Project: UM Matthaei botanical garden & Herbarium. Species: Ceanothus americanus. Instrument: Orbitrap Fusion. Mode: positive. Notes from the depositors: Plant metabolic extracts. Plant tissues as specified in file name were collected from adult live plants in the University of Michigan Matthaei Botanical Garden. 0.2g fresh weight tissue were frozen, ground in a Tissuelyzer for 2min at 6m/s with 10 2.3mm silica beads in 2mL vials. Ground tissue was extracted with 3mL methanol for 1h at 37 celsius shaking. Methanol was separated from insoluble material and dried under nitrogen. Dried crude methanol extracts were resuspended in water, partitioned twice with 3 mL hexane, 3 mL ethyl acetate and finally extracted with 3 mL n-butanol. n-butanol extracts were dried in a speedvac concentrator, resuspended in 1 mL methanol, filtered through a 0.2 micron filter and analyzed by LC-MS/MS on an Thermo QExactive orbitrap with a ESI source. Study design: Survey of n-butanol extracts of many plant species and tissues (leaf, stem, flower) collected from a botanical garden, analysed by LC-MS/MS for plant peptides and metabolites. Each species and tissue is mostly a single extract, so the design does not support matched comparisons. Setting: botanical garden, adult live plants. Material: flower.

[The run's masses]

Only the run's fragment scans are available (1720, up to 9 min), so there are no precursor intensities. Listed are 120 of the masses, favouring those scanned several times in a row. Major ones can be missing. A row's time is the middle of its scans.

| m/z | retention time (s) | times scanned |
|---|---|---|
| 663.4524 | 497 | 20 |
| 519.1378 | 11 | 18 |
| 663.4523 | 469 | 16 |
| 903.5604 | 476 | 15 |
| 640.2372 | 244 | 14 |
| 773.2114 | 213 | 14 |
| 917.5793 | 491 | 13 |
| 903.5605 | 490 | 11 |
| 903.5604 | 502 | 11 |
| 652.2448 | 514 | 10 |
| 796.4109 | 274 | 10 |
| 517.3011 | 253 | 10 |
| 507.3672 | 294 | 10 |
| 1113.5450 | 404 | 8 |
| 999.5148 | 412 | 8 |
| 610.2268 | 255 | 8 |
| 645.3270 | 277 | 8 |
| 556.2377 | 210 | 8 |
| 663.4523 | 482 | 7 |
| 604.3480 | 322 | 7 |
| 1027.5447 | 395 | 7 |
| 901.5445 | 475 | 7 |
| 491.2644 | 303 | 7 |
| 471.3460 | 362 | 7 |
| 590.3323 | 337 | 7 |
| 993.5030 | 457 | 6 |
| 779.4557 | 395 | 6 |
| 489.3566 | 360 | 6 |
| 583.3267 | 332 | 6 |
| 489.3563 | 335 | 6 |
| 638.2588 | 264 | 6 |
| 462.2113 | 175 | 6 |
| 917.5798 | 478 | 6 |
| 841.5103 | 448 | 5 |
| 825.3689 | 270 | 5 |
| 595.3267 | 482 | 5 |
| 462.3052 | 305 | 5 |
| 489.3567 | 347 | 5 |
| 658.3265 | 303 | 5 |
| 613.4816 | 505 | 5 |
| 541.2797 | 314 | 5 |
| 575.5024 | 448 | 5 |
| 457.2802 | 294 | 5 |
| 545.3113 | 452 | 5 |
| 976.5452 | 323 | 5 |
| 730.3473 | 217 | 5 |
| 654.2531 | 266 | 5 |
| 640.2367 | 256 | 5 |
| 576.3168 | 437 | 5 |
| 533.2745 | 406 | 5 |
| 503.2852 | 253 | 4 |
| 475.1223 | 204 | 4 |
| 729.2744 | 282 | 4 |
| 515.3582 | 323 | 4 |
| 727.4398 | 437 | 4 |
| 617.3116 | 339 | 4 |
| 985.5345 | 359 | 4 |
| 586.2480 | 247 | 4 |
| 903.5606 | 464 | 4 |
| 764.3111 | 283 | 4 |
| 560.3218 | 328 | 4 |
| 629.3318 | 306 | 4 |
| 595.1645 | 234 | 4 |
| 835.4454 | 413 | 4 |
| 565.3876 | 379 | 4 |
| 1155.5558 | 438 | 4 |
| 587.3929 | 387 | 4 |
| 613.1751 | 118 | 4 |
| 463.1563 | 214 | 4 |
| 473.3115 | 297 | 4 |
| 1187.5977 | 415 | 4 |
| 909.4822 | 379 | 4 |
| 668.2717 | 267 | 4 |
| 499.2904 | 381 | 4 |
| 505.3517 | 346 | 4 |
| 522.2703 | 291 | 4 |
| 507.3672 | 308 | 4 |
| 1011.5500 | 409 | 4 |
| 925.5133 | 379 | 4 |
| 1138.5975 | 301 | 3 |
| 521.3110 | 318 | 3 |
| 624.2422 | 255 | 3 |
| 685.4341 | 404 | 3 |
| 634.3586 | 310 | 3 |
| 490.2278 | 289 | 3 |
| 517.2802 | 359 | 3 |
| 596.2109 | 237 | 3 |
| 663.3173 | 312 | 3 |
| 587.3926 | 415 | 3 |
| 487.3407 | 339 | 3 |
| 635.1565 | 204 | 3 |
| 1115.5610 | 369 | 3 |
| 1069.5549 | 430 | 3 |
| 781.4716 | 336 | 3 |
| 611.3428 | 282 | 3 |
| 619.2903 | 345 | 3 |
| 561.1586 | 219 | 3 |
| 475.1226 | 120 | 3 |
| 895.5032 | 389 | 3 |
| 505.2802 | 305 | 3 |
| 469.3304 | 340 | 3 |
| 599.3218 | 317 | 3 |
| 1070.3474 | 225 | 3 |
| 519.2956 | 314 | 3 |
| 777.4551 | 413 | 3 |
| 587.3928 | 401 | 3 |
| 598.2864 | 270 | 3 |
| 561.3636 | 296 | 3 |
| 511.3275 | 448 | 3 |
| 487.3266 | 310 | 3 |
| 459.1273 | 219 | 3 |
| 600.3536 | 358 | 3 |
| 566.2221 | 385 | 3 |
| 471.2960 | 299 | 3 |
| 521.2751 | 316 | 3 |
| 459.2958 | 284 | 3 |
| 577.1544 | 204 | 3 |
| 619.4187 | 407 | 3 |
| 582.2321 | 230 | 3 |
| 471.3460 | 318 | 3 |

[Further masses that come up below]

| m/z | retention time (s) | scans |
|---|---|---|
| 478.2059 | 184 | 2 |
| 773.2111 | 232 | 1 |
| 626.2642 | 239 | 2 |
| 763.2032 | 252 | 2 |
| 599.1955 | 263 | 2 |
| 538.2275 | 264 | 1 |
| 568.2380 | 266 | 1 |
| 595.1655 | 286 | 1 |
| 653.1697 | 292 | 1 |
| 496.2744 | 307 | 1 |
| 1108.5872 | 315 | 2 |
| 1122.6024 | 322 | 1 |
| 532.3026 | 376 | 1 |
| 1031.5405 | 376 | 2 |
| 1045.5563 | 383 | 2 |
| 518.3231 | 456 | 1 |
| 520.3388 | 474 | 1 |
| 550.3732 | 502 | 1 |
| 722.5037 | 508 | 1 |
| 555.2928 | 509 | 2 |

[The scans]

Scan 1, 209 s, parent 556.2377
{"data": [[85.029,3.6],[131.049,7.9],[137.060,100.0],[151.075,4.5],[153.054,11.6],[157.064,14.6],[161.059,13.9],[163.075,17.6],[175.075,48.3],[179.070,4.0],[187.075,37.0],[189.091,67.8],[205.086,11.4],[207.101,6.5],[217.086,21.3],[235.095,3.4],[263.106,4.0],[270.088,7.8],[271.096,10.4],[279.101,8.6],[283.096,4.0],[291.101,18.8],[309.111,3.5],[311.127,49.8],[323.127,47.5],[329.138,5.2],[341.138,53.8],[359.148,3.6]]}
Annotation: Level 2: C26H34O12 | [M+NH4]+ | COc1cc(C(O)C2COC(c3ccc(OC4OC(CO)C(O)C(O)C4O)c(OC)c3)C2CO)ccc1O Stereochemistry is not determined.
Peak assignments:
- 137.060 = C8H9O2+
- 153.054 = C8H9O3+
- 157.064 = C11H9O+
- 163.075 = C10H11O2+
- 175.075 = C11H11O2+
- 187.075 = C12H11O2+
- 189.091 = C12H13O2+
- 205.086 = C12H13O3+
- 207.101 = C12H15O3+
- 217.086 = C13H13O3+
- 271.096 = C16H15O4+
- 279.101 = C18H15O3+
- 291.101 = C19H15O3+

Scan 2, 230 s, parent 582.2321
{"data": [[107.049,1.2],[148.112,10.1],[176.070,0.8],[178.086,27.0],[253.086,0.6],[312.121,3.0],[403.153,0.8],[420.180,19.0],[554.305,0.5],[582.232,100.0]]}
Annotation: [M+H]+ of C31H35NO10; a weak lead is COc1cc2c(cc1O)CCN1C(Cc3ccc(O)cc3)c3cc(OC4OC(CO)C(O)C(O)C4O)c(O)cc3CC21 or something close to it. Estimated probability 0.52.
Peak assignments:
- 107.049 = C7H7O+
- 148.112 = C10H14N+
- 178.086 = C10H12NO2+
- 312.121 = C18H18NO4+
- 420.180 = C25H26NO5+
- 582.232 = precursor

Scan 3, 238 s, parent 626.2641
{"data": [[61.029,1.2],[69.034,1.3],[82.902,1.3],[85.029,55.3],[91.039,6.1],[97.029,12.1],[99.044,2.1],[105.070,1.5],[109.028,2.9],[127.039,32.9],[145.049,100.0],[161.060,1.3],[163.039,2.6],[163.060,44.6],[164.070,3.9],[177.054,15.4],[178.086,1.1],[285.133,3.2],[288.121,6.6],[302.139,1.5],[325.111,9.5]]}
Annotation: [M+NH4]+ of C26H40O16; a weak lead is OCC1OC(OCC2OC(OCCc3ccccc3)C(OC3OC(CO)C(O)C(O)C3O)C(O)C2O)C(O)C(O)C1O or something close to it. Estimated probability 0.52.
Peak assignments:
- 85.029 = C4H5O2+
- 91.039 = C3H7O3+
- 97.029 = C5H5O2+
- 127.039 = C6H7O3+
- 145.049 = C6H9O4+
- 163.060 = C6H11O5+
- 177.054 = C10H9O3+
- 325.111 = C12H21O10+
Candidates for C26H40O16 [M+NH4]+, with the chance of each:
- 12% OCC1OC(OCC2OC(OCCc3ccccc3)C(OC3OC(CO)C(O)C(O)C3O)C(O)C2O)C(O)C(O)C1O
- 88% something else

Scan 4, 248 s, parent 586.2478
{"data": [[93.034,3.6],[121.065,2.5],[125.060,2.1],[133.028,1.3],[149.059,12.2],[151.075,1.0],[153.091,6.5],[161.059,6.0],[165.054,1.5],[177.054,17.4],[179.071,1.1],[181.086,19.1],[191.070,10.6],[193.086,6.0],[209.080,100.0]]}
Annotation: [M+NH4]+ of C27H36O13; a weak lead is Citrusin B, COc1cc(C(O)C(CO)Oc2c(OC)cc(C=CCO)cc2OC)ccc1OC1OC(CO)C(O)C(O)C1O or something close to it. Estimated probability 0.52.
Peak assignments:
- 149.059 = C9H9O2+
- 153.091 = C9H13O2+
- 161.059 = C10H9O2+
- 177.054 = C10H9O3+
- 181.086 = C10H13O3+
- 191.070 = C11H11O3+
- 193.086 = C11H13O3+
- 209.080 = C11H13O4+
Candidates for C27H36O13 [M+NH4]+, with the chance of each:
- 30% Citrusin B, COc1cc(C(O)C(CO)Oc2c(OC)cc(C=CCO)cc2OC)ccc1OC1OC(CO)C(O)C(O)C1O
- 11% Guaiacylglycerol beta-sinapyl ether 7-O-glucoside, COc1cc(C(OC2OC(CO)C(O)C(O)C2O)C(CO)Oc2c(OC)cc(C=CCO)cc2OC)ccc1O
- 3% COc1cc(C(O)C(CO)Oc2c(OC)cc(C=CCOC3OC(CO)C(O)C(O)C3O)cc2OC)ccc1O
- 56% something else

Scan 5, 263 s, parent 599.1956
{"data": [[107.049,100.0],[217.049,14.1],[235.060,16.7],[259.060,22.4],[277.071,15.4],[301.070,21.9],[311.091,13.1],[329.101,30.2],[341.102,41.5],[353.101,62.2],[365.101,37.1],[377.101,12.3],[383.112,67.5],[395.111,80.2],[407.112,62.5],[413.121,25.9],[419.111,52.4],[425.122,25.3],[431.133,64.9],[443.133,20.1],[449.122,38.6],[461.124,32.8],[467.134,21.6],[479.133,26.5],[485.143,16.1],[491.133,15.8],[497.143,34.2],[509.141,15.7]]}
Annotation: Likely Phloretin + C-Hex, C-Hex, O=C(CCc1ccc(O)cc1)c1c(O)c(C2OC(CO)C(O)C(O)C2O)c(O)c(C2OC(CO)C(O)C(O)C2O)c1O (C27H34O15, [M+H]+). Estimated probability 0.75.
Peak assignments:
- 107.049 = C7H7O+ hydroxybenzyl
- 217.049 = C12H9O4+
- 235.060 = C12H11O5+
- 259.060 = C14H11O5+
- 277.071 = C14H13O6+
- 301.070 = C16H13O6+
- 311.091 = C18H15O5+
- 329.101 = C18H17O6+
- 341.102 = C19H17O6+
- 419.111 = C24H19O7+
- 431.133 = C22H23O9+
- 449.122 = C25H21O8+
- 467.134 = C25H23O9+
- 479.133 = C26H23O9+
- 485.143 = C25H25O10+
- 497.143 = C26H25O10+
Candidates for C27H34O15 [M+H]+, with the chance of each:
- 75% Phloretin + C-Hex, C-Hex, O=C(CCc1ccc(O)cc1)c1c(O)c(C2OC(CO)C(O)C(O)C2O)c(O)c(C2OC(CO)C(O)C(O)C2O)c1O
- 4% O=C(CCc1cc(C2OC(CO)C(O)C(O)C2O)c(O)c(C2OC(CO)C(O)C(O)C2O)c1)c1c(O)cc(O)cc1O
- 21% something else

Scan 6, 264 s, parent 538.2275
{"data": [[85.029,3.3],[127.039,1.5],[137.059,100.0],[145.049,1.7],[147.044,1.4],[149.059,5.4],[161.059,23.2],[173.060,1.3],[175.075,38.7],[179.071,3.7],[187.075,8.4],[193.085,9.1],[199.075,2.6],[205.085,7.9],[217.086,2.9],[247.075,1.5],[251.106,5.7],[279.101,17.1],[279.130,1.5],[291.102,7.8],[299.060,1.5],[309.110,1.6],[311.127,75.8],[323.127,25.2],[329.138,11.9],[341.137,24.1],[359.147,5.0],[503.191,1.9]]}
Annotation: [M+NH4]+ of C26H32O11; a weak lead is COc1cc(C2Oc3c(OC)cc(C=CCO)cc3C2COC2OC(CO)C(O)C(O)C2O)ccc1O or something close to it. Estimated probability 0.51.
Peak assignments:
- 137.059 = C8H9O2+
- 149.059 = C9H9O2+
- 161.059 = C10H9O2+
- 175.075 = C11H11O2+
- 187.075 = C12H11O2+
- 193.085 = C11H13O3+
- 205.085 = C12H13O3+
- 251.106 = C17H15O2+
- 279.101 = C18H15O3+
- 291.102 = C19H15O3+
- 311.127 = C19H19O4+
- 329.138 = C19H21O5+
- 341.137 = C20H21O5+
- 359.147 = C20H23O6+

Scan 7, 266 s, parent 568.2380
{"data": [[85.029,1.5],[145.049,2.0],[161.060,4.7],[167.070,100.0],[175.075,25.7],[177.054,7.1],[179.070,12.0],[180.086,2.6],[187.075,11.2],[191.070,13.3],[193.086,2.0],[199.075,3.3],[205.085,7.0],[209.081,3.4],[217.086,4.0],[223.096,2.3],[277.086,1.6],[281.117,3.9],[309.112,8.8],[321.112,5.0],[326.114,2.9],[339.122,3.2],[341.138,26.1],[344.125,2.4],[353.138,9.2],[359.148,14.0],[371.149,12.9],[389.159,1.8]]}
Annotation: [M+NH4]+ of C27H34O12; a weak lead is Scorzonoside, COc1cc(C2Oc3c(OC)cc(C=CCO)cc3C2CO)cc(OC)c1OC1OC(CO)C(O)C(O)C1O or something close to it. Estimated probability 0.52.
Peak assignments:
- 161.060 = C10H9O2+
- 167.070 = C9H11O3+
- 175.075 = C11H11O2+
- 177.054 = C10H9O3+
- 179.070 = C10H11O3+
- 187.075 = C12H11O2+
- 191.070 = C11H11O3+
- 205.085 = C12H13O3+
- 217.086 = C13H13O3+
- 309.112 = C19H17O4+
- 341.138 = C20H21O5+
- 359.148 = C20H23O6+
- 371.149 = C21H23O6+
Candidates for C27H34O12 [M+NH4]+, with the chance of each:
- 13% Scorzonoside, COc1cc(C2Oc3c(OC)cc(C=CCO)cc3C2CO)cc(OC)c1OC1OC(CO)C(O)C(O)C1O
- 4% COc1cc(C2Oc3c(OC)cc(C=CCO)cc3C2COC2OC(CO)C(O)C(O)C2O)cc(OC)c1O
- 83% something else

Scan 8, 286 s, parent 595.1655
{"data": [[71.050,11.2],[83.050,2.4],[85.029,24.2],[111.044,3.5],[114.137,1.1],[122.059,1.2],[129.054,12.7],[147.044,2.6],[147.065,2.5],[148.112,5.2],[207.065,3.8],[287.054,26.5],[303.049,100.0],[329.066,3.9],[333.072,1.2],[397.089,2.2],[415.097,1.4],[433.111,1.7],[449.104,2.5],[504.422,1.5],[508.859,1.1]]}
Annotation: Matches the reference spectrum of Quercetin-3,7-O-alpha-L-dirhamnopyranoside. Formula C27H30O15, ion [M+H]+, structure CC1OC(Oc2cc(O)c3c(=O)c(OC4OC(C)C(O)C(O)C4O)c(-c4ccc(O)c(O)c4)oc3c2)C(O)C(O)C1O. Isomers are not excluded.
Peak assignments:
- 71.050 = C4H7O+
- 85.029 = C4H5O2+
- 129.054 = C6H9O3+
- 147.065 = C6H11O4+
- 287.054 = C15H11O6+
- 303.049 = C15H11O7+
- 433.111 = C21H21O10+

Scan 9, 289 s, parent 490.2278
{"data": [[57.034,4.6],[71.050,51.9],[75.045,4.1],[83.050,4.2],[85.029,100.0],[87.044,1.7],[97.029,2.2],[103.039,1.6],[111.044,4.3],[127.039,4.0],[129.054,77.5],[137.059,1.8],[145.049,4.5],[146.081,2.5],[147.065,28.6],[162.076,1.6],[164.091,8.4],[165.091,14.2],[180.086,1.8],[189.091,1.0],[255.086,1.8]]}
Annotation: [M+NH4]+ of C22H32O11; a weak lead is Eugenol rutinoside, C=CCc1ccc(OC2OC(COC3OC(C)C(O)C(O)C3O)C(O)C(O)C2O)c(OC)c1 or something close to it. Estimated probability 0.52.
Peak assignments:
- 57.034 = C3H5O+
- 71.050 = C4H7O+
- 75.045 = C3H7O2+
- 83.050 = C5H7O+
- 85.029 = C4H5O2+
- 111.044 = C6H7O2+
- 129.054 = C6H9O3+
- 145.049 = C6H9O4+
- 147.065 = C6H11O4+
- 164.091 = C6H14NO4+
- 165.091 = C10H13O2+
Candidates for C22H32O11 [M+NH4]+, with the chance of each:
- 35% Eugenol rutinoside, C=CCc1ccc(OC2OC(COC3OC(C)C(O)C(O)C3O)C(O)C(O)C2O)c(OC)c1
- 65% something else

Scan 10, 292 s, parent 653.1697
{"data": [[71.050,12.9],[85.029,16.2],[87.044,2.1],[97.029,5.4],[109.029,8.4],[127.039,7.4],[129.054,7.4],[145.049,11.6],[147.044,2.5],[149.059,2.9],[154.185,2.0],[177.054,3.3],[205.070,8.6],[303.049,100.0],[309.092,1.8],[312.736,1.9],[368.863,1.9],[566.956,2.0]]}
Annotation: [M+H]+ of C29H32O17; a weak lead is CC(=O)OCC1OC(Oc2c(-c3ccc(O)c(O)c3)oc3cc(OC4OC(C)C(O)C(O)C4O)cc(O)c3c2=O)C(O)C(O)C1O or something close to it. Estimated probability 0.52.
Peak assignments:
- 71.050 = C4H7O+
- 85.029 = C4H5O2+
- 97.029 = C5H5O2+
- 109.029 = C6H5O2+
- 127.039 = C6H7O3+
- 129.054 = C6H9O3+
- 145.049 = C6H9O4+
- 205.070 = C8H13O6+
- 303.049 = C15H11O7+

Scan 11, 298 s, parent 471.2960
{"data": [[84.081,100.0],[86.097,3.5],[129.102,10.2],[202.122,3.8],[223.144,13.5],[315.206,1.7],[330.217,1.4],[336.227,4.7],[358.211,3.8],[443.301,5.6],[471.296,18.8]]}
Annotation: [M+H]+ of C26H38N4O4; a weak lead is Ceanothine C, CC(C)CC1NC(=O)C(NC(=O)C2CCCN2C)C(C(C)C)Oc2ccc(cc2)C=CNC1=O or something close to it. Estimated probability 0.51.
Peak assignments:
- 84.081 = C5H10N+
- 129.102 = C6H13N2O+
- 223.144 = C12H19N2O2+
- 336.227 = C18H30N3O3+
- 443.301 = C25H39N4O3+ loss of CO
- 471.296 = precursor
Candidates for C26H38N4O4 [M+H]+, with the chance of each:
- 41% Ceanothine C, CC(C)CC1NC(=O)C(NC(=O)C2CCCN2C)C(C(C)C)Oc2ccc(cc2)C=CNC1=O
- 7% CCC(C)C1NC(=O)C(NC(=O)C2CCCN2C)C(C(C)C)Oc2ccc(cc2)C=CNC1=O (in silico)
- 6% CCCCC1NC(=O)C(NC(=O)C2CCCN2C)C(C(C)C)Oc2ccc(cc2)C=CNC1=O
- 5% CCC1(C)Oc2ccc(cc2)C=CNC(=O)C(CC(C)C)NC(=O)C1NC(=O)C1CCCN1C
- 41% something else

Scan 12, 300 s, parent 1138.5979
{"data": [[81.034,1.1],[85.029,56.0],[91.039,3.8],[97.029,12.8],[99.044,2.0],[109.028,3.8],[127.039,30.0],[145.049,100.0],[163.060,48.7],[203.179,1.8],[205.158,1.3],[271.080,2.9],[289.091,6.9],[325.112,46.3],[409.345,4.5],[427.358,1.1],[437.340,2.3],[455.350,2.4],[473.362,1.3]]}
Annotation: [M+NH4]+ of C54H88O24; a weak lead is CC1(C)CCC2(C(=O)OC3OC(CO)C(O)C(O)C3O)C(O)CC3(C)C(=CCC4C5(C)CCC(OC6OC(CO)C(O)C(OC7OC(CO)C(O)C(OC8OC(CO)C(O)C(O)C8O)C7O)C6O)C(C)(C)C5CCC43C)C2C1 or something close to it. Estimated probability 0.52.
Peak assignments:
- 85.029 = C4H5O2+
- 97.029 = C5H5O2+
- 127.039 = C6H7O3+
- 145.049 = C6H9O4+
- 163.060 = C6H11O5+
- 289.091 = C12H17O8+
- 325.112 = C12H21O10+
- 409.345 = C29H45O+

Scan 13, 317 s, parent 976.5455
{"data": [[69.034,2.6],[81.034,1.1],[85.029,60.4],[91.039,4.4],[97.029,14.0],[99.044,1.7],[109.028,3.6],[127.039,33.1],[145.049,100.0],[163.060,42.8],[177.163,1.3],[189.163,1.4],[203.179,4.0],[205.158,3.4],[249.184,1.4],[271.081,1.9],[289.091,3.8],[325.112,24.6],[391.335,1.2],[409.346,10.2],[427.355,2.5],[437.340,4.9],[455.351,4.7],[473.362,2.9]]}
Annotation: [M+NH4]+ of C48H78O19; a weak lead is CC1(C)CCC2(C(=O)O)CCC3(C)C(=CCC4C5(C)CCC(OC6OC(CO)C(O)C(OC7OC(CO)C(O)C(O)C7O)C6OC6OC(CO)C(O)C(O)C6O)C(C)(CO)C5CCC43C)C2C1 or something close to it. Estimated probability 0.52.
Peak assignments:
- 85.029 = C4H5O2+
- 91.039 = C3H7O3+
- 97.029 = C5H5O2+
- 127.039 = C6H7O3+
- 145.049 = C6H9O4+
- 163.060 = C6H11O5+
- 203.179 = C15H23+
- 325.112 = C12H21O10+
- 409.346 = C29H45O+
- 437.340 = C30H45O2+
- 455.351 = C30H47O3+

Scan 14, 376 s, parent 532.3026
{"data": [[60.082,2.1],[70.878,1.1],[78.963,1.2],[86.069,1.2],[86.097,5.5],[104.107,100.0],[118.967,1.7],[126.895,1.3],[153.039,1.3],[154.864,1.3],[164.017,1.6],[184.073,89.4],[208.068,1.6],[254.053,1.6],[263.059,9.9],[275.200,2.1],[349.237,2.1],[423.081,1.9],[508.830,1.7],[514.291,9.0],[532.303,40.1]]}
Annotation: Probably PC 18:3, C26H46NO8P, as [M+H]+. Estimated probability 0.74.
Peak assignments:
- 86.097 = C5H12N+
- 104.107 = C5H14NO+
- 184.073 = C5H15NO4P+
- 514.291 = C26H45NO7P+ loss of H2O
- 532.303 = precursor

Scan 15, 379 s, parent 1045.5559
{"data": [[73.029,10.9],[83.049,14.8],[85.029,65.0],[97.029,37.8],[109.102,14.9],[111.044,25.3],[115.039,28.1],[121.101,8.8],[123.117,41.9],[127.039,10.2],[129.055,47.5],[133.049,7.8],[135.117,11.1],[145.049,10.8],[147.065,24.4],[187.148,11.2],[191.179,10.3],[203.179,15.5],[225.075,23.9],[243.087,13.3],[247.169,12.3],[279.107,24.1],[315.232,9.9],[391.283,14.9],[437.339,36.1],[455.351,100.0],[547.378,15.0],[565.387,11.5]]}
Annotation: [M+H]+ of Jujuboside B (C52H84O21); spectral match. CC(C)=CC1CC(C)(O)C2C3CCC4C5(C)CCC(OC6OCC(O)C(OC7OC(CO)C(O)C(O)C7OC7OCC(O)C(O)C7O)C6OC6OC(C)C(O)C(O)C6O)C(C)(C)C5CCC4(C)C34COC2(C4)O1 No standard was run, so an isomer is possible.
Peak assignments:
- 73.029 = C3H5O2+
- 83.049 = C5H7O+
- 85.029 = C4H5O2+
- 97.029 = C5H5O2+
- 109.102 = C8H13+
- 111.044 = C6H7O2+
- 115.039 = C5H7O3+
- 123.117 = C9H15+
- 127.039 = C6H7O3+
- 129.055 = C6H9O3+
- 133.049 = C5H9O4+
- 135.117 = C10H15+
- 145.049 = C6H9O4+
- 147.065 = C6H11O4+
- 187.148 = C14H19+
- 191.179 = C14H23+
- 203.179 = C15H23+
- 225.075 = C11H13O5+
- 243.087 = C11H15O6+
- 247.169 = C16H23O2+
- 279.107 = C11H19O8+
- 315.232 = C21H31O2+
- 391.283 = C24H39O4+
- 437.339 = C30H45O2+
- 455.351 = C30H47O3+

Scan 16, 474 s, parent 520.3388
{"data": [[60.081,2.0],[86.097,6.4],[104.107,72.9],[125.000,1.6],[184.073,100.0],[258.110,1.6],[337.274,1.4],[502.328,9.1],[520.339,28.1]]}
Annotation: [M+H]+ of LPC 18:2, C26H50NO7P (rule-based lipid annotation).
Peak assignments:
- 86.097 = C5H12N+
- 104.107 = C5H14NO+
- 184.073 = C5H15NO4P+
- 502.328 = C26H49NO6P+ loss of H2O
- 520.339 = precursor

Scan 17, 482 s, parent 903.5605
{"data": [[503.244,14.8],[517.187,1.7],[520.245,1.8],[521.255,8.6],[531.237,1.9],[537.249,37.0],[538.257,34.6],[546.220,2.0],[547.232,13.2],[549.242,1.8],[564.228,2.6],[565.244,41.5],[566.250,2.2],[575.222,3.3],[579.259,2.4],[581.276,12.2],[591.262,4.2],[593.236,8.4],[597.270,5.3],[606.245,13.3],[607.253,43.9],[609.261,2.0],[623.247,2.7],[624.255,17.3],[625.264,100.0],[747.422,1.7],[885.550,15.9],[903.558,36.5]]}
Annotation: [M+H]+ of C55H74N4O7; a weak lead is C=Cc1c(C)c2cc3nc(c4c5nc(cc6[nH]c(cc1[nH]2)c(C)c6CC)C(C)=C5C(=O)OC4(O)C(=O)OC)C(CCC(=O)OCC=C(C)CCCC(C)CCCC(C)CCCC(C)C)C3C or something close to it. Estimated probability 0.62. Class: Tetrapyrroles and derivatives.
Peak assignments:
- 537.249 = C32H33N4O4+
- 547.232 = C33H31N4O4+
- 565.244 = C33H33N4O5+
- 581.276 = C34H37N4O5+
- 591.262 = C35H35N4O5+
- 597.270 = C34H37N4O6+
- 606.245 = C37H36NO7+
- 607.253 = C35H35N4O6+
- 624.255 = C35H36N4O7+•
- 625.264 = C35H37N4O7+
- 885.550 = C55H73N4O6+ loss of H2O
- 903.558 = precursor

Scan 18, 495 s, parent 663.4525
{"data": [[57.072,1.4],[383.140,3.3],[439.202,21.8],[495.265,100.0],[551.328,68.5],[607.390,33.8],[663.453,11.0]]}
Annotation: [M+H]+ of Tris(2,4-di-tert-butylphenyl)phosphate (C42H63O4P); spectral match. CC(C)(C)c1ccc(OP(=O)(Oc2ccc(C(C)(C)C)cc2C(C)(C)C)Oc2ccc(C(C)(C)C)cc2C(C)(C)C)c(C(C)(C)C)c1 Regioisomers cannot be ruled out by MS2.
Peak assignments:
- 383.140 = C22H24O4P+
- 439.202 = C26H32O4P+
- 495.265 = C30H40O4P+
- 551.328 = C34H48O4P+
- 607.390 = C38H56O4P+ loss of C4H8
- 663.453 = precursor

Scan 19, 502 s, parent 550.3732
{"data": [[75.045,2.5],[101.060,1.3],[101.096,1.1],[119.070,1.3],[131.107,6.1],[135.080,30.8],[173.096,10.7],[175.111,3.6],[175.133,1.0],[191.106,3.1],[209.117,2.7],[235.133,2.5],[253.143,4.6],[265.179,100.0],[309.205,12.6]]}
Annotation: Tentatively CCCCOCCOCC(O)COc1ccc(C(C)(C)c2ccc(OCC(O)COCCCC)cc2)cc1 (C31H48O7, [M+NH4]+). Estimated probability 0.65. Class: Benzene and substituted derivatives.
Peak assignments:
- 131.107 = C7H15O2+
- 135.080 = C9H11O+
- 173.096 = C12H13O+
- 253.143 = C14H21O4+
- 265.179 = C16H25O3+
- 309.205 = C18H29O4+
Candidates for C31H48O7 [M+NH4]+, with the chance of each:
- 65% CCCCOCCOCC(O)COc1ccc(C(C)(C)c2ccc(OCC(O)COCCCC)cc2)cc1
- 3% CC(C)COCCOCC(O)COc1ccc(C(C)(C)c2ccc(OCC(O)COCC(C)C)cc2)cc1 (in silico)
- 32% something else

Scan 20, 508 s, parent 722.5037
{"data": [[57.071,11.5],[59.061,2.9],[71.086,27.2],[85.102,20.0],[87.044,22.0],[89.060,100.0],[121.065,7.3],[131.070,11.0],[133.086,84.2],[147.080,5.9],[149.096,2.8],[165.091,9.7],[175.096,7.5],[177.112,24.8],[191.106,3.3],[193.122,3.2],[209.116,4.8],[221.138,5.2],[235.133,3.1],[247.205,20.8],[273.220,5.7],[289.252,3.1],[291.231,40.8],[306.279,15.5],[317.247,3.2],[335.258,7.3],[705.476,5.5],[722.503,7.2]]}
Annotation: [M+NH4]+ of C37H68O12; a weak lead is CCCCCCCCCc1ccc(OCCOCCOCCOCCOCCOCCOCCOCCOCCOCCOCCO)cc1 or something close to it. Estimated probability 0.52.
Peak assignments:
- 57.071 = C4H9+
- 71.086 = C5H11+
- 85.102 = C6H13+
- 87.044 = C4H7O2+
- 89.060 = C4H9O2+
- 121.065 = C8H9O+
- 131.070 = C6H11O3+
- 133.086 = C6H13O3+
- 147.080 = C10H11O+
- 165.091 = C10H13O2+
- 175.096 = C8H15O4+
- 177.112 = C8H17O4+
- 209.116 = C12H17O3+
- 221.138 = C10H21O5+
- 247.205 = C17H27O+
- 273.220 = C19H29O+
- 291.231 = C19H31O2+
- 306.279 = C20H36NO+
- 335.258 = C21H35O3+
- 705.476 = C37H69O12+ loss of NH3
- 722.503 = precursor
Candidates for C37H68O12 [M+NH4]+, with the chance of each:
- 37% CCCCCCCCCc1ccc(OCCOCCOCCOCCOCCOCCOCCOCCOCCOCCOCCO)cc1
- 11% CCCCCCC(C)(C)c1ccc(OCCOCCOCCOCCOCCOCCOCCOCCOCCOCCOCCO)cc1
- 6% CCC(C)CCC(CC)c1ccc(OCCOCCOCCOCCOCCOCCOCCOCCOCCOCCOCCO)cc1
- 46% something else

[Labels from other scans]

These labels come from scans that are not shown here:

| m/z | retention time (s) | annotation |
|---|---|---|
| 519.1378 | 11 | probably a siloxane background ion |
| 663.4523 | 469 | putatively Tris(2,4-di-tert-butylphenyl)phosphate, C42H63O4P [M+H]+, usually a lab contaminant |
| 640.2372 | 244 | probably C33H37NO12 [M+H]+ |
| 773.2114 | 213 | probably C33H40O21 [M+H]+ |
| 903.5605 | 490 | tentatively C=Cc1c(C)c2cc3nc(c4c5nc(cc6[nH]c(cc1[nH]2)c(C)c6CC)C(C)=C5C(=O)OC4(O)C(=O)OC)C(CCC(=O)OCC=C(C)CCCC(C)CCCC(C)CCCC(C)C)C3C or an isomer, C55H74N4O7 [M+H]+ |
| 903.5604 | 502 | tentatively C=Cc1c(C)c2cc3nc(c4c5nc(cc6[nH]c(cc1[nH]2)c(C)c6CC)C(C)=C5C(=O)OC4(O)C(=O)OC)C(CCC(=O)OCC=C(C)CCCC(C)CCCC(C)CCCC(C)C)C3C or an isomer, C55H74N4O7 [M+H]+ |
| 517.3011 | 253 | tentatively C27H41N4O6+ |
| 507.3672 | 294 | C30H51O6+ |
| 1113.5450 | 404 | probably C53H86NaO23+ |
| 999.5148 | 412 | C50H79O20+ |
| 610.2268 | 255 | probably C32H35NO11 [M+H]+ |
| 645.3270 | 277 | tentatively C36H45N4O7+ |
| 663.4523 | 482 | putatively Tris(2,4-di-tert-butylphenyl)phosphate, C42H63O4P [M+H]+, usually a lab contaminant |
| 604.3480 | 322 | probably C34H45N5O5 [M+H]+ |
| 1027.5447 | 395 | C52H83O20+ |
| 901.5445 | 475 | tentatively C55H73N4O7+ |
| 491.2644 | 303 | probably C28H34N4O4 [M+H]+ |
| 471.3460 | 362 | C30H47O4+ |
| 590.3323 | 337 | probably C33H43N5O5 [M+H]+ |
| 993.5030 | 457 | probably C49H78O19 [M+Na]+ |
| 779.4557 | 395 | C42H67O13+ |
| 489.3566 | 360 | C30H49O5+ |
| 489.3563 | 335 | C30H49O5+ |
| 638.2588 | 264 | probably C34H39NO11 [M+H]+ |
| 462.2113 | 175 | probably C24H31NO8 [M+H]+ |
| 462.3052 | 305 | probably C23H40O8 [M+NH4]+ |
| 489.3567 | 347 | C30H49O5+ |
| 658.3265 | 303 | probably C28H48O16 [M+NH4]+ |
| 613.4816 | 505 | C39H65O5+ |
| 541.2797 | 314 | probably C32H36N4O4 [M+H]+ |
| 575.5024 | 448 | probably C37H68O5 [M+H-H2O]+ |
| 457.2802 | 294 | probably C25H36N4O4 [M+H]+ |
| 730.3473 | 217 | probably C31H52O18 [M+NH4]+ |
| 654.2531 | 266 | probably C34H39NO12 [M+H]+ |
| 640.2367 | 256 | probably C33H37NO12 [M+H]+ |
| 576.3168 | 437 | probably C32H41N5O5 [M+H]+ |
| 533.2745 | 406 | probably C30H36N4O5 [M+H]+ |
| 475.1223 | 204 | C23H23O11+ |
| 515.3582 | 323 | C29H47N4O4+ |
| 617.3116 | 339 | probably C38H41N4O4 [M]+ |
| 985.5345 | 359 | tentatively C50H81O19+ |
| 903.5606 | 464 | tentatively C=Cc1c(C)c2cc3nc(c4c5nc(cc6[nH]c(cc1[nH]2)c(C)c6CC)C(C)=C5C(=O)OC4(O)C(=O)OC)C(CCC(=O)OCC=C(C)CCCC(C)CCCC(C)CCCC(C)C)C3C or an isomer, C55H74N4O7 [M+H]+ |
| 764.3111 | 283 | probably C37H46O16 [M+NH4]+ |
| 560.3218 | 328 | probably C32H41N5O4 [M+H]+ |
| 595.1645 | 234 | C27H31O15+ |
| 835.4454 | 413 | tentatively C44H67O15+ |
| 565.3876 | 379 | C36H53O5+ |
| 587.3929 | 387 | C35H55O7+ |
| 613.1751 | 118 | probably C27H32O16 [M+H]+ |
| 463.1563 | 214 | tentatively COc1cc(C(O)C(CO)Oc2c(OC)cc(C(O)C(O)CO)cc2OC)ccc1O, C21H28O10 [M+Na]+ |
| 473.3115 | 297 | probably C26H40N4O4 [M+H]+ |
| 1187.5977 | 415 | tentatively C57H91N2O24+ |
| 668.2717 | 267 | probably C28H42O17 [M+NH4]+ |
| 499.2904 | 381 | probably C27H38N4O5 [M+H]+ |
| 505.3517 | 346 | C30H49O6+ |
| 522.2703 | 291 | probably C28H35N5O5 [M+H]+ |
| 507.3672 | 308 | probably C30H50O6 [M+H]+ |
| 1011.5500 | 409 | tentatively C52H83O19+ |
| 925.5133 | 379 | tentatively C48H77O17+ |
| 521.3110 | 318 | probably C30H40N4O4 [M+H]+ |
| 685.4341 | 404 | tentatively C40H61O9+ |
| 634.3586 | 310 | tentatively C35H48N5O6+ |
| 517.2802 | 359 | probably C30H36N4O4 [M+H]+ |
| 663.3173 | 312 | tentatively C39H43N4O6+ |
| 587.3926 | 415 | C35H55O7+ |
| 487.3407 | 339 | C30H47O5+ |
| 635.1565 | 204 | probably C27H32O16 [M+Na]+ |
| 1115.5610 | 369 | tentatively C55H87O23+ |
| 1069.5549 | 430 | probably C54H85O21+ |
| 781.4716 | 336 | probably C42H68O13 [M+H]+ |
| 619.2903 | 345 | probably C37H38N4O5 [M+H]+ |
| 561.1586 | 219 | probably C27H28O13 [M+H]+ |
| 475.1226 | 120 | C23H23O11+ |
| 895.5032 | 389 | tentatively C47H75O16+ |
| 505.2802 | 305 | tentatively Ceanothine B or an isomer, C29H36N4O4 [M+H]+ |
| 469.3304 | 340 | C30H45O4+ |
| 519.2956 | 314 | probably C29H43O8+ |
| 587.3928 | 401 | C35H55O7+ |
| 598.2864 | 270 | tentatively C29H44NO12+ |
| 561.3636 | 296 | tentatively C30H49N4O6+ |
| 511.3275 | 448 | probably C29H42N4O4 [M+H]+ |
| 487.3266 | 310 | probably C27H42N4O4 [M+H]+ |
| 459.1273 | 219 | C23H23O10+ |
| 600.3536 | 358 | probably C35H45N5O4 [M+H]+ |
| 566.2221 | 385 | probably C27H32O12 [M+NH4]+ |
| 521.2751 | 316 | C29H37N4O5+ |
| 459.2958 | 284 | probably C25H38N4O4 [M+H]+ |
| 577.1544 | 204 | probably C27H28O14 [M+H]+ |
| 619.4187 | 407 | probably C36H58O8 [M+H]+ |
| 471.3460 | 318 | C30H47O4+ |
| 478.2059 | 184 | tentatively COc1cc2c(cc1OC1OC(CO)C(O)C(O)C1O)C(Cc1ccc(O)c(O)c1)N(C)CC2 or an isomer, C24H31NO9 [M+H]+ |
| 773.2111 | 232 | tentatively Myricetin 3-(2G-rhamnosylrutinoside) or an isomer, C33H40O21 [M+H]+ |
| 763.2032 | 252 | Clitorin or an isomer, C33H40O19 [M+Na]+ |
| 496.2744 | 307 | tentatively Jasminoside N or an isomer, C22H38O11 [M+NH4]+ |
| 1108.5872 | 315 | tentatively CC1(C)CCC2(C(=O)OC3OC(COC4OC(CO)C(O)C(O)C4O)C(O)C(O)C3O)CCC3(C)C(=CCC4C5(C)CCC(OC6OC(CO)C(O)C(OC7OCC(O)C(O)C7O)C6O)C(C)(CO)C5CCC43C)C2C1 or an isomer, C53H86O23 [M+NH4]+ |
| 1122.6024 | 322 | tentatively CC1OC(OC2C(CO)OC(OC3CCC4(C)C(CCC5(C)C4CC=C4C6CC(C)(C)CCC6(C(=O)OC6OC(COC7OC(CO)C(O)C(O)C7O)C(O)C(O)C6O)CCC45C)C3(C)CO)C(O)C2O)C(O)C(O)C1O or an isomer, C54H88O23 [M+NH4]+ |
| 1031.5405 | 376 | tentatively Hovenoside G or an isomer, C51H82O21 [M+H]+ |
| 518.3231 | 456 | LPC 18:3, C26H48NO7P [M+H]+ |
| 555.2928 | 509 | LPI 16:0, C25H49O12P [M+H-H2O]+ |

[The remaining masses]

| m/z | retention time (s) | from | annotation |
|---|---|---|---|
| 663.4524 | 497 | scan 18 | putatively Tris(2,4-di-tert-butylphenyl)phosphate, C42H63O4P [M+H]+, usually a lab contaminant |
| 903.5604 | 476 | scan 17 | tentatively C=Cc1c(C)c2cc3nc(c4c5nc(cc6[nH]c(cc1[nH]2)c(C)c6CC)C(C)=C5C(=O)OC4(O)C(=O)OC)C(CCC(=O)OCC=C(C)CCCC(C)CCCC(C)CCCC(C)C)C3C or an isomer, C55H74N4O7 [M+H]+ |
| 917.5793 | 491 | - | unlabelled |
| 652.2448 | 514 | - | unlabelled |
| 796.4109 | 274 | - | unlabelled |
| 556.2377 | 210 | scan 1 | putatively COc1cc(C(O)C2COC(c3ccc(OC4OC(CO)C(O)C(O)C4O)c(OC)c3)C2CO)ccc1O or an isomer, C26H34O12 [M+NH4]+ |
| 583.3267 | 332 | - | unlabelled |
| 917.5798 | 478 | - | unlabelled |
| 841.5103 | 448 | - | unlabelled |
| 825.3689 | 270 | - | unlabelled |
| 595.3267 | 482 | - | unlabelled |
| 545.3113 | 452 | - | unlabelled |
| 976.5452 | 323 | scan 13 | tentatively CC1(C)CCC2(C(=O)O)CCC3(C)C(=CCC4C5(C)CCC(OC6OC(CO)C(O)C(OC7OC(CO)C(O)C(O)C7O)C6OC6OC(CO)C(O)C(O)C6O)C(C)(CO)C5CCC43C)C2C1 or an isomer, C48H78O19 [M+NH4]+ |
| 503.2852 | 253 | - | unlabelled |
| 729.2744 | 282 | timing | probably [M+H-H2O]+ of the molecule that gives 764.3111 (C37H46O16) |
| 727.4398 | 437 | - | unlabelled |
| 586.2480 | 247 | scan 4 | tentatively Citrusin B or an isomer, C27H36O13 [M+NH4]+ |
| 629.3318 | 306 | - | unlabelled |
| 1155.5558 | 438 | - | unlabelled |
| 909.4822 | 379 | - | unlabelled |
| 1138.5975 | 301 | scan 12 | tentatively CC1(C)CCC2(C(=O)OC3OC(CO)C(O)C(O)C3O)C(O)CC3(C)C(=CCC4C5(C)CCC(OC6OC(CO)C(O)C(OC7OC(CO)C(O)C(OC8OC(CO)C(O)C(O)C8O)C7O)C6O)C(C)(C)C5CCC43C)C2C1 or an isomer, C54H88O24 [M+NH4]+ |
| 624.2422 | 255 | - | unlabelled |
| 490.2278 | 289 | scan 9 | tentatively Eugenol rutinoside or an isomer, C22H32O11 [M+NH4]+ |
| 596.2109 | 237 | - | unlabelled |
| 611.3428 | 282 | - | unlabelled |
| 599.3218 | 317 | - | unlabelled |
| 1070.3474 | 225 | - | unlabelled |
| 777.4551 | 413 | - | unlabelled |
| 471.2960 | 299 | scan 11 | tentatively Ceanothine C or an isomer, C26H38N4O4 [M+H]+ |
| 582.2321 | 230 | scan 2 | tentatively COc1cc2c(cc1O)CCN1C(Cc3ccc(O)cc3)c3cc(OC4OC(CO)C(O)C(O)C4O)c(O)cc3CC21 or an isomer, C31H35NO10 [M+H]+ |
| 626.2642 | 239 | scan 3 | tentatively OCC1OC(OCC2OC(OCCc3ccccc3)C(OC3OC(CO)C(O)C(O)C3O)C(O)C2O)C(O)C(O)C1O or an isomer, C26H40O16 [M+NH4]+ |
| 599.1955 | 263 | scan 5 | likely Phloretin + C-Hex, C-Hex, C27H34O15 [M+H]+ |
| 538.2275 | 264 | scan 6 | tentatively COc1cc(C2Oc3c(OC)cc(C=CCO)cc3C2COC2OC(CO)C(O)C(O)C2O)ccc1O or an isomer, C26H32O11 [M+NH4]+ |
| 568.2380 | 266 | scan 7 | tentatively Scorzonoside or an isomer, C27H34O12 [M+NH4]+ |
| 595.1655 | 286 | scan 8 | putatively Quercetin-3,7-O-alpha-L-dirhamnopyranoside or an isomer, C27H30O15 [M+H]+ |
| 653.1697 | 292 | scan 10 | tentatively CC(=O)OCC1OC(Oc2c(-c3ccc(O)c(O)c3)oc3cc(OC4OC(C)C(O)C(O)C4O)cc(O)c3c2=O)C(O)C(O)C1O or an isomer, C29H32O17 [M+H]+ |
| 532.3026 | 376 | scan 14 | likely PC 18:3, C26H46NO8P [M+H]+ |
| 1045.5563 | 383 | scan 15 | putatively Jujuboside B or an isomer, C52H84O21 [M+H]+ |
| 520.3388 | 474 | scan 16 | LPC 18:2, C26H50NO7P [M+H]+ |
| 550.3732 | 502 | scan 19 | tentatively CCCCOCCOCC(O)COc1ccc(C(C)(C)c2ccc(OCC(O)COCCCC)cc2)cc1, C31H48O7 [M+NH4]+, usually a lab contaminant |
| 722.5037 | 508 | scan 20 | tentatively CCCCCCCCCc1ccc(OCCOCCOCCOCCOCCOCCOCCOCCOCCOCCOCCO)cc1 or an isomer, C37H68O12 [M+NH4]+, usually a lab contaminant |

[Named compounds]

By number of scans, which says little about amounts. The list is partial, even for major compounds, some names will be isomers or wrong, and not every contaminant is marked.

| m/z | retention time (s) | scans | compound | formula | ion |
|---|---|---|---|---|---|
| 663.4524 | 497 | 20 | putatively Tris(2,4-di-tert-butylphenyl)phosphate, usually a lab contaminant | C42H63O4P | [M+H]+ |
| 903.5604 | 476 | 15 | tentatively C=Cc1c(C)c2cc3nc(c4c5nc(cc6[nH]c(cc1[nH]2)c(C)c6CC)C(C)=C5C(=O)OC4(O)C(=O)OC)C(CCC(=O)OCC=C(C)CCCC(C)CCCC(C)CCCC(C)C)C3C or an isomer | C55H74N4O7 | [M+H]+ |
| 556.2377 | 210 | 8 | putatively COc1cc(C(O)C2COC(c3ccc(OC4OC(CO)C(O)C(O)C4O)c(OC)c3)C2CO)ccc1O or an isomer | C26H34O12 | [M+NH4]+ |
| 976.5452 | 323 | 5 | tentatively CC1(C)CCC2(C(=O)O)CCC3(C)C(=CCC4C5(C)CCC(OC6OC(CO)C(O)C(OC7OC(CO)C(O)C(O)C7O)C6OC6OC(CO)C(O)C(O)C6O)C(C)(CO)C5CCC43C)C2C1 or an isomer | C48H78O19 | [M+NH4]+ |
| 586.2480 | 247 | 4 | tentatively Citrusin B or an isomer | C27H36O13 | [M+NH4]+ |
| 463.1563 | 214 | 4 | tentatively COc1cc(C(O)C(CO)Oc2c(OC)cc(C(O)C(O)CO)cc2OC)ccc1O | C21H28O10 | [M+Na]+ |
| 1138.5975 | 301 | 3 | tentatively CC1(C)CCC2(C(=O)OC3OC(CO)C(O)C(O)C3O)C(O)CC3(C)C(=CCC4C5(C)CCC(OC6OC(CO)C(O)C(OC7OC(CO)C(O)C(OC8OC(CO)C(O)C(O)C8O)C7O)C6O)C(C)(C)C5CCC43C)C2C1 or an isomer | C54H88O24 | [M+NH4]+ |
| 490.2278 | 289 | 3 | tentatively Eugenol rutinoside or an isomer | C22H32O11 | [M+NH4]+ |
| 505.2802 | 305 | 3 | tentatively Ceanothine B or an isomer | C29H36N4O4 | [M+H]+ |
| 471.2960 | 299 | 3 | tentatively Ceanothine C or an isomer | C26H38N4O4 | [M+H]+ |
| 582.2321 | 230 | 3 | tentatively COc1cc2c(cc1O)CCN1C(Cc3ccc(O)cc3)c3cc(OC4OC(CO)C(O)C(O)C4O)c(O)cc3CC21 or an isomer | C31H35NO10 | [M+H]+ |
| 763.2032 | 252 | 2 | Clitorin or an isomer | C33H40O19 | [M+Na]+ |
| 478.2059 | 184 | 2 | tentatively COc1cc2c(cc1OC1OC(CO)C(O)C(O)C1O)C(Cc1ccc(O)c(O)c1)N(C)CC2 or an isomer | C24H31NO9 | [M+H]+ |
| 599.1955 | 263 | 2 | likely Phloretin + C-Hex, C-Hex | C27H34O15 | [M+H]+ |
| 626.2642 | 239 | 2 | tentatively OCC1OC(OCC2OC(OCCc3ccccc3)C(OC3OC(CO)C(O)C(O)C3O)C(O)C2O)C(O)C(O)C1O or an isomer | C26H40O16 | [M+NH4]+ |
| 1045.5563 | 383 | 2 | putatively Jujuboside B or an isomer | C52H84O21 | [M+H]+ |
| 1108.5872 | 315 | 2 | tentatively CC1(C)CCC2(C(=O)OC3OC(COC4OC(CO)C(O)C(O)C4O)C(O)C(O)C3O)CCC3(C)C(=CCC4C5(C)CCC(OC6OC(CO)C(O)C(OC7OCC(O)C(O)C7O)C6O)C(C)(CO)C5CCC43C)C2C1 or an isomer | C53H86O23 | [M+NH4]+ |
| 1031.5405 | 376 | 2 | tentatively Hovenoside G or an isomer | C51H82O21 | [M+H]+ |
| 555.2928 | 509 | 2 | LPI 16:0 | C25H49O12P | [M+H-H2O]+ |
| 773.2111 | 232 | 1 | tentatively Myricetin 3-(2G-rhamnosylrutinoside) or an isomer | C33H40O21 | [M+H]+ |
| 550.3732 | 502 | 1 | tentatively CCCCOCCOCC(O)COc1ccc(C(C)(C)c2ccc(OCC(O)COCCCC)cc2)cc1, usually a lab contaminant | C31H48O7 | [M+NH4]+ |
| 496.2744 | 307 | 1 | tentatively Jasminoside N or an isomer | C22H38O11 | [M+NH4]+ |
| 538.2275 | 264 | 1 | tentatively COc1cc(C2Oc3c(OC)cc(C=CCO)cc3C2COC2OC(CO)C(O)C(O)C2O)ccc1O or an isomer | C26H32O11 | [M+NH4]+ |
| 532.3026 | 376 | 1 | likely PC 18:3 | C26H46NO8P | [M+H]+ |
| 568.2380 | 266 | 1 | tentatively Scorzonoside or an isomer | C27H34O12 | [M+NH4]+ |
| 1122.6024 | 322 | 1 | tentatively CC1OC(OC2C(CO)OC(OC3CCC4(C)C(CCC5(C)C4CC=C4C6CC(C)(C)CCC6(C(=O)OC6OC(COC7OC(CO)C(O)C(O)C7O)C(O)C(O)C6O)CCC45C)C3(C)CO)C(O)C2O)C(O)C(O)C1O or an isomer | C54H88O23 | [M+NH4]+ |
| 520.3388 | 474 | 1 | LPC 18:2 | C26H50NO7P | [M+H]+ |
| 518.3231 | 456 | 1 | LPC 18:3 | C26H48NO7P | [M+H]+ |
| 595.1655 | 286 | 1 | putatively Quercetin-3,7-O-alpha-L-dirhamnopyranoside or an isomer | C27H30O15 | [M+H]+ |
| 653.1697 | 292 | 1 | tentatively CC(=O)OCC1OC(Oc2c(-c3ccc(O)c(O)c3)oc3cc(OC4OC(C)C(O)C(O)C4O)cc(O)c3c2=O)C(O)C(O)C1O or an isomer | C29H32O17 | [M+H]+ |
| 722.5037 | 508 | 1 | tentatively CCCCCCCCCc1ccc(OCCOCCOCCOCCOCCOCCOCCOCCOCCOCCOCCO)cc1 or an isomer, usually a lab contaminant | C37H68O12 | [M+NH4]+ |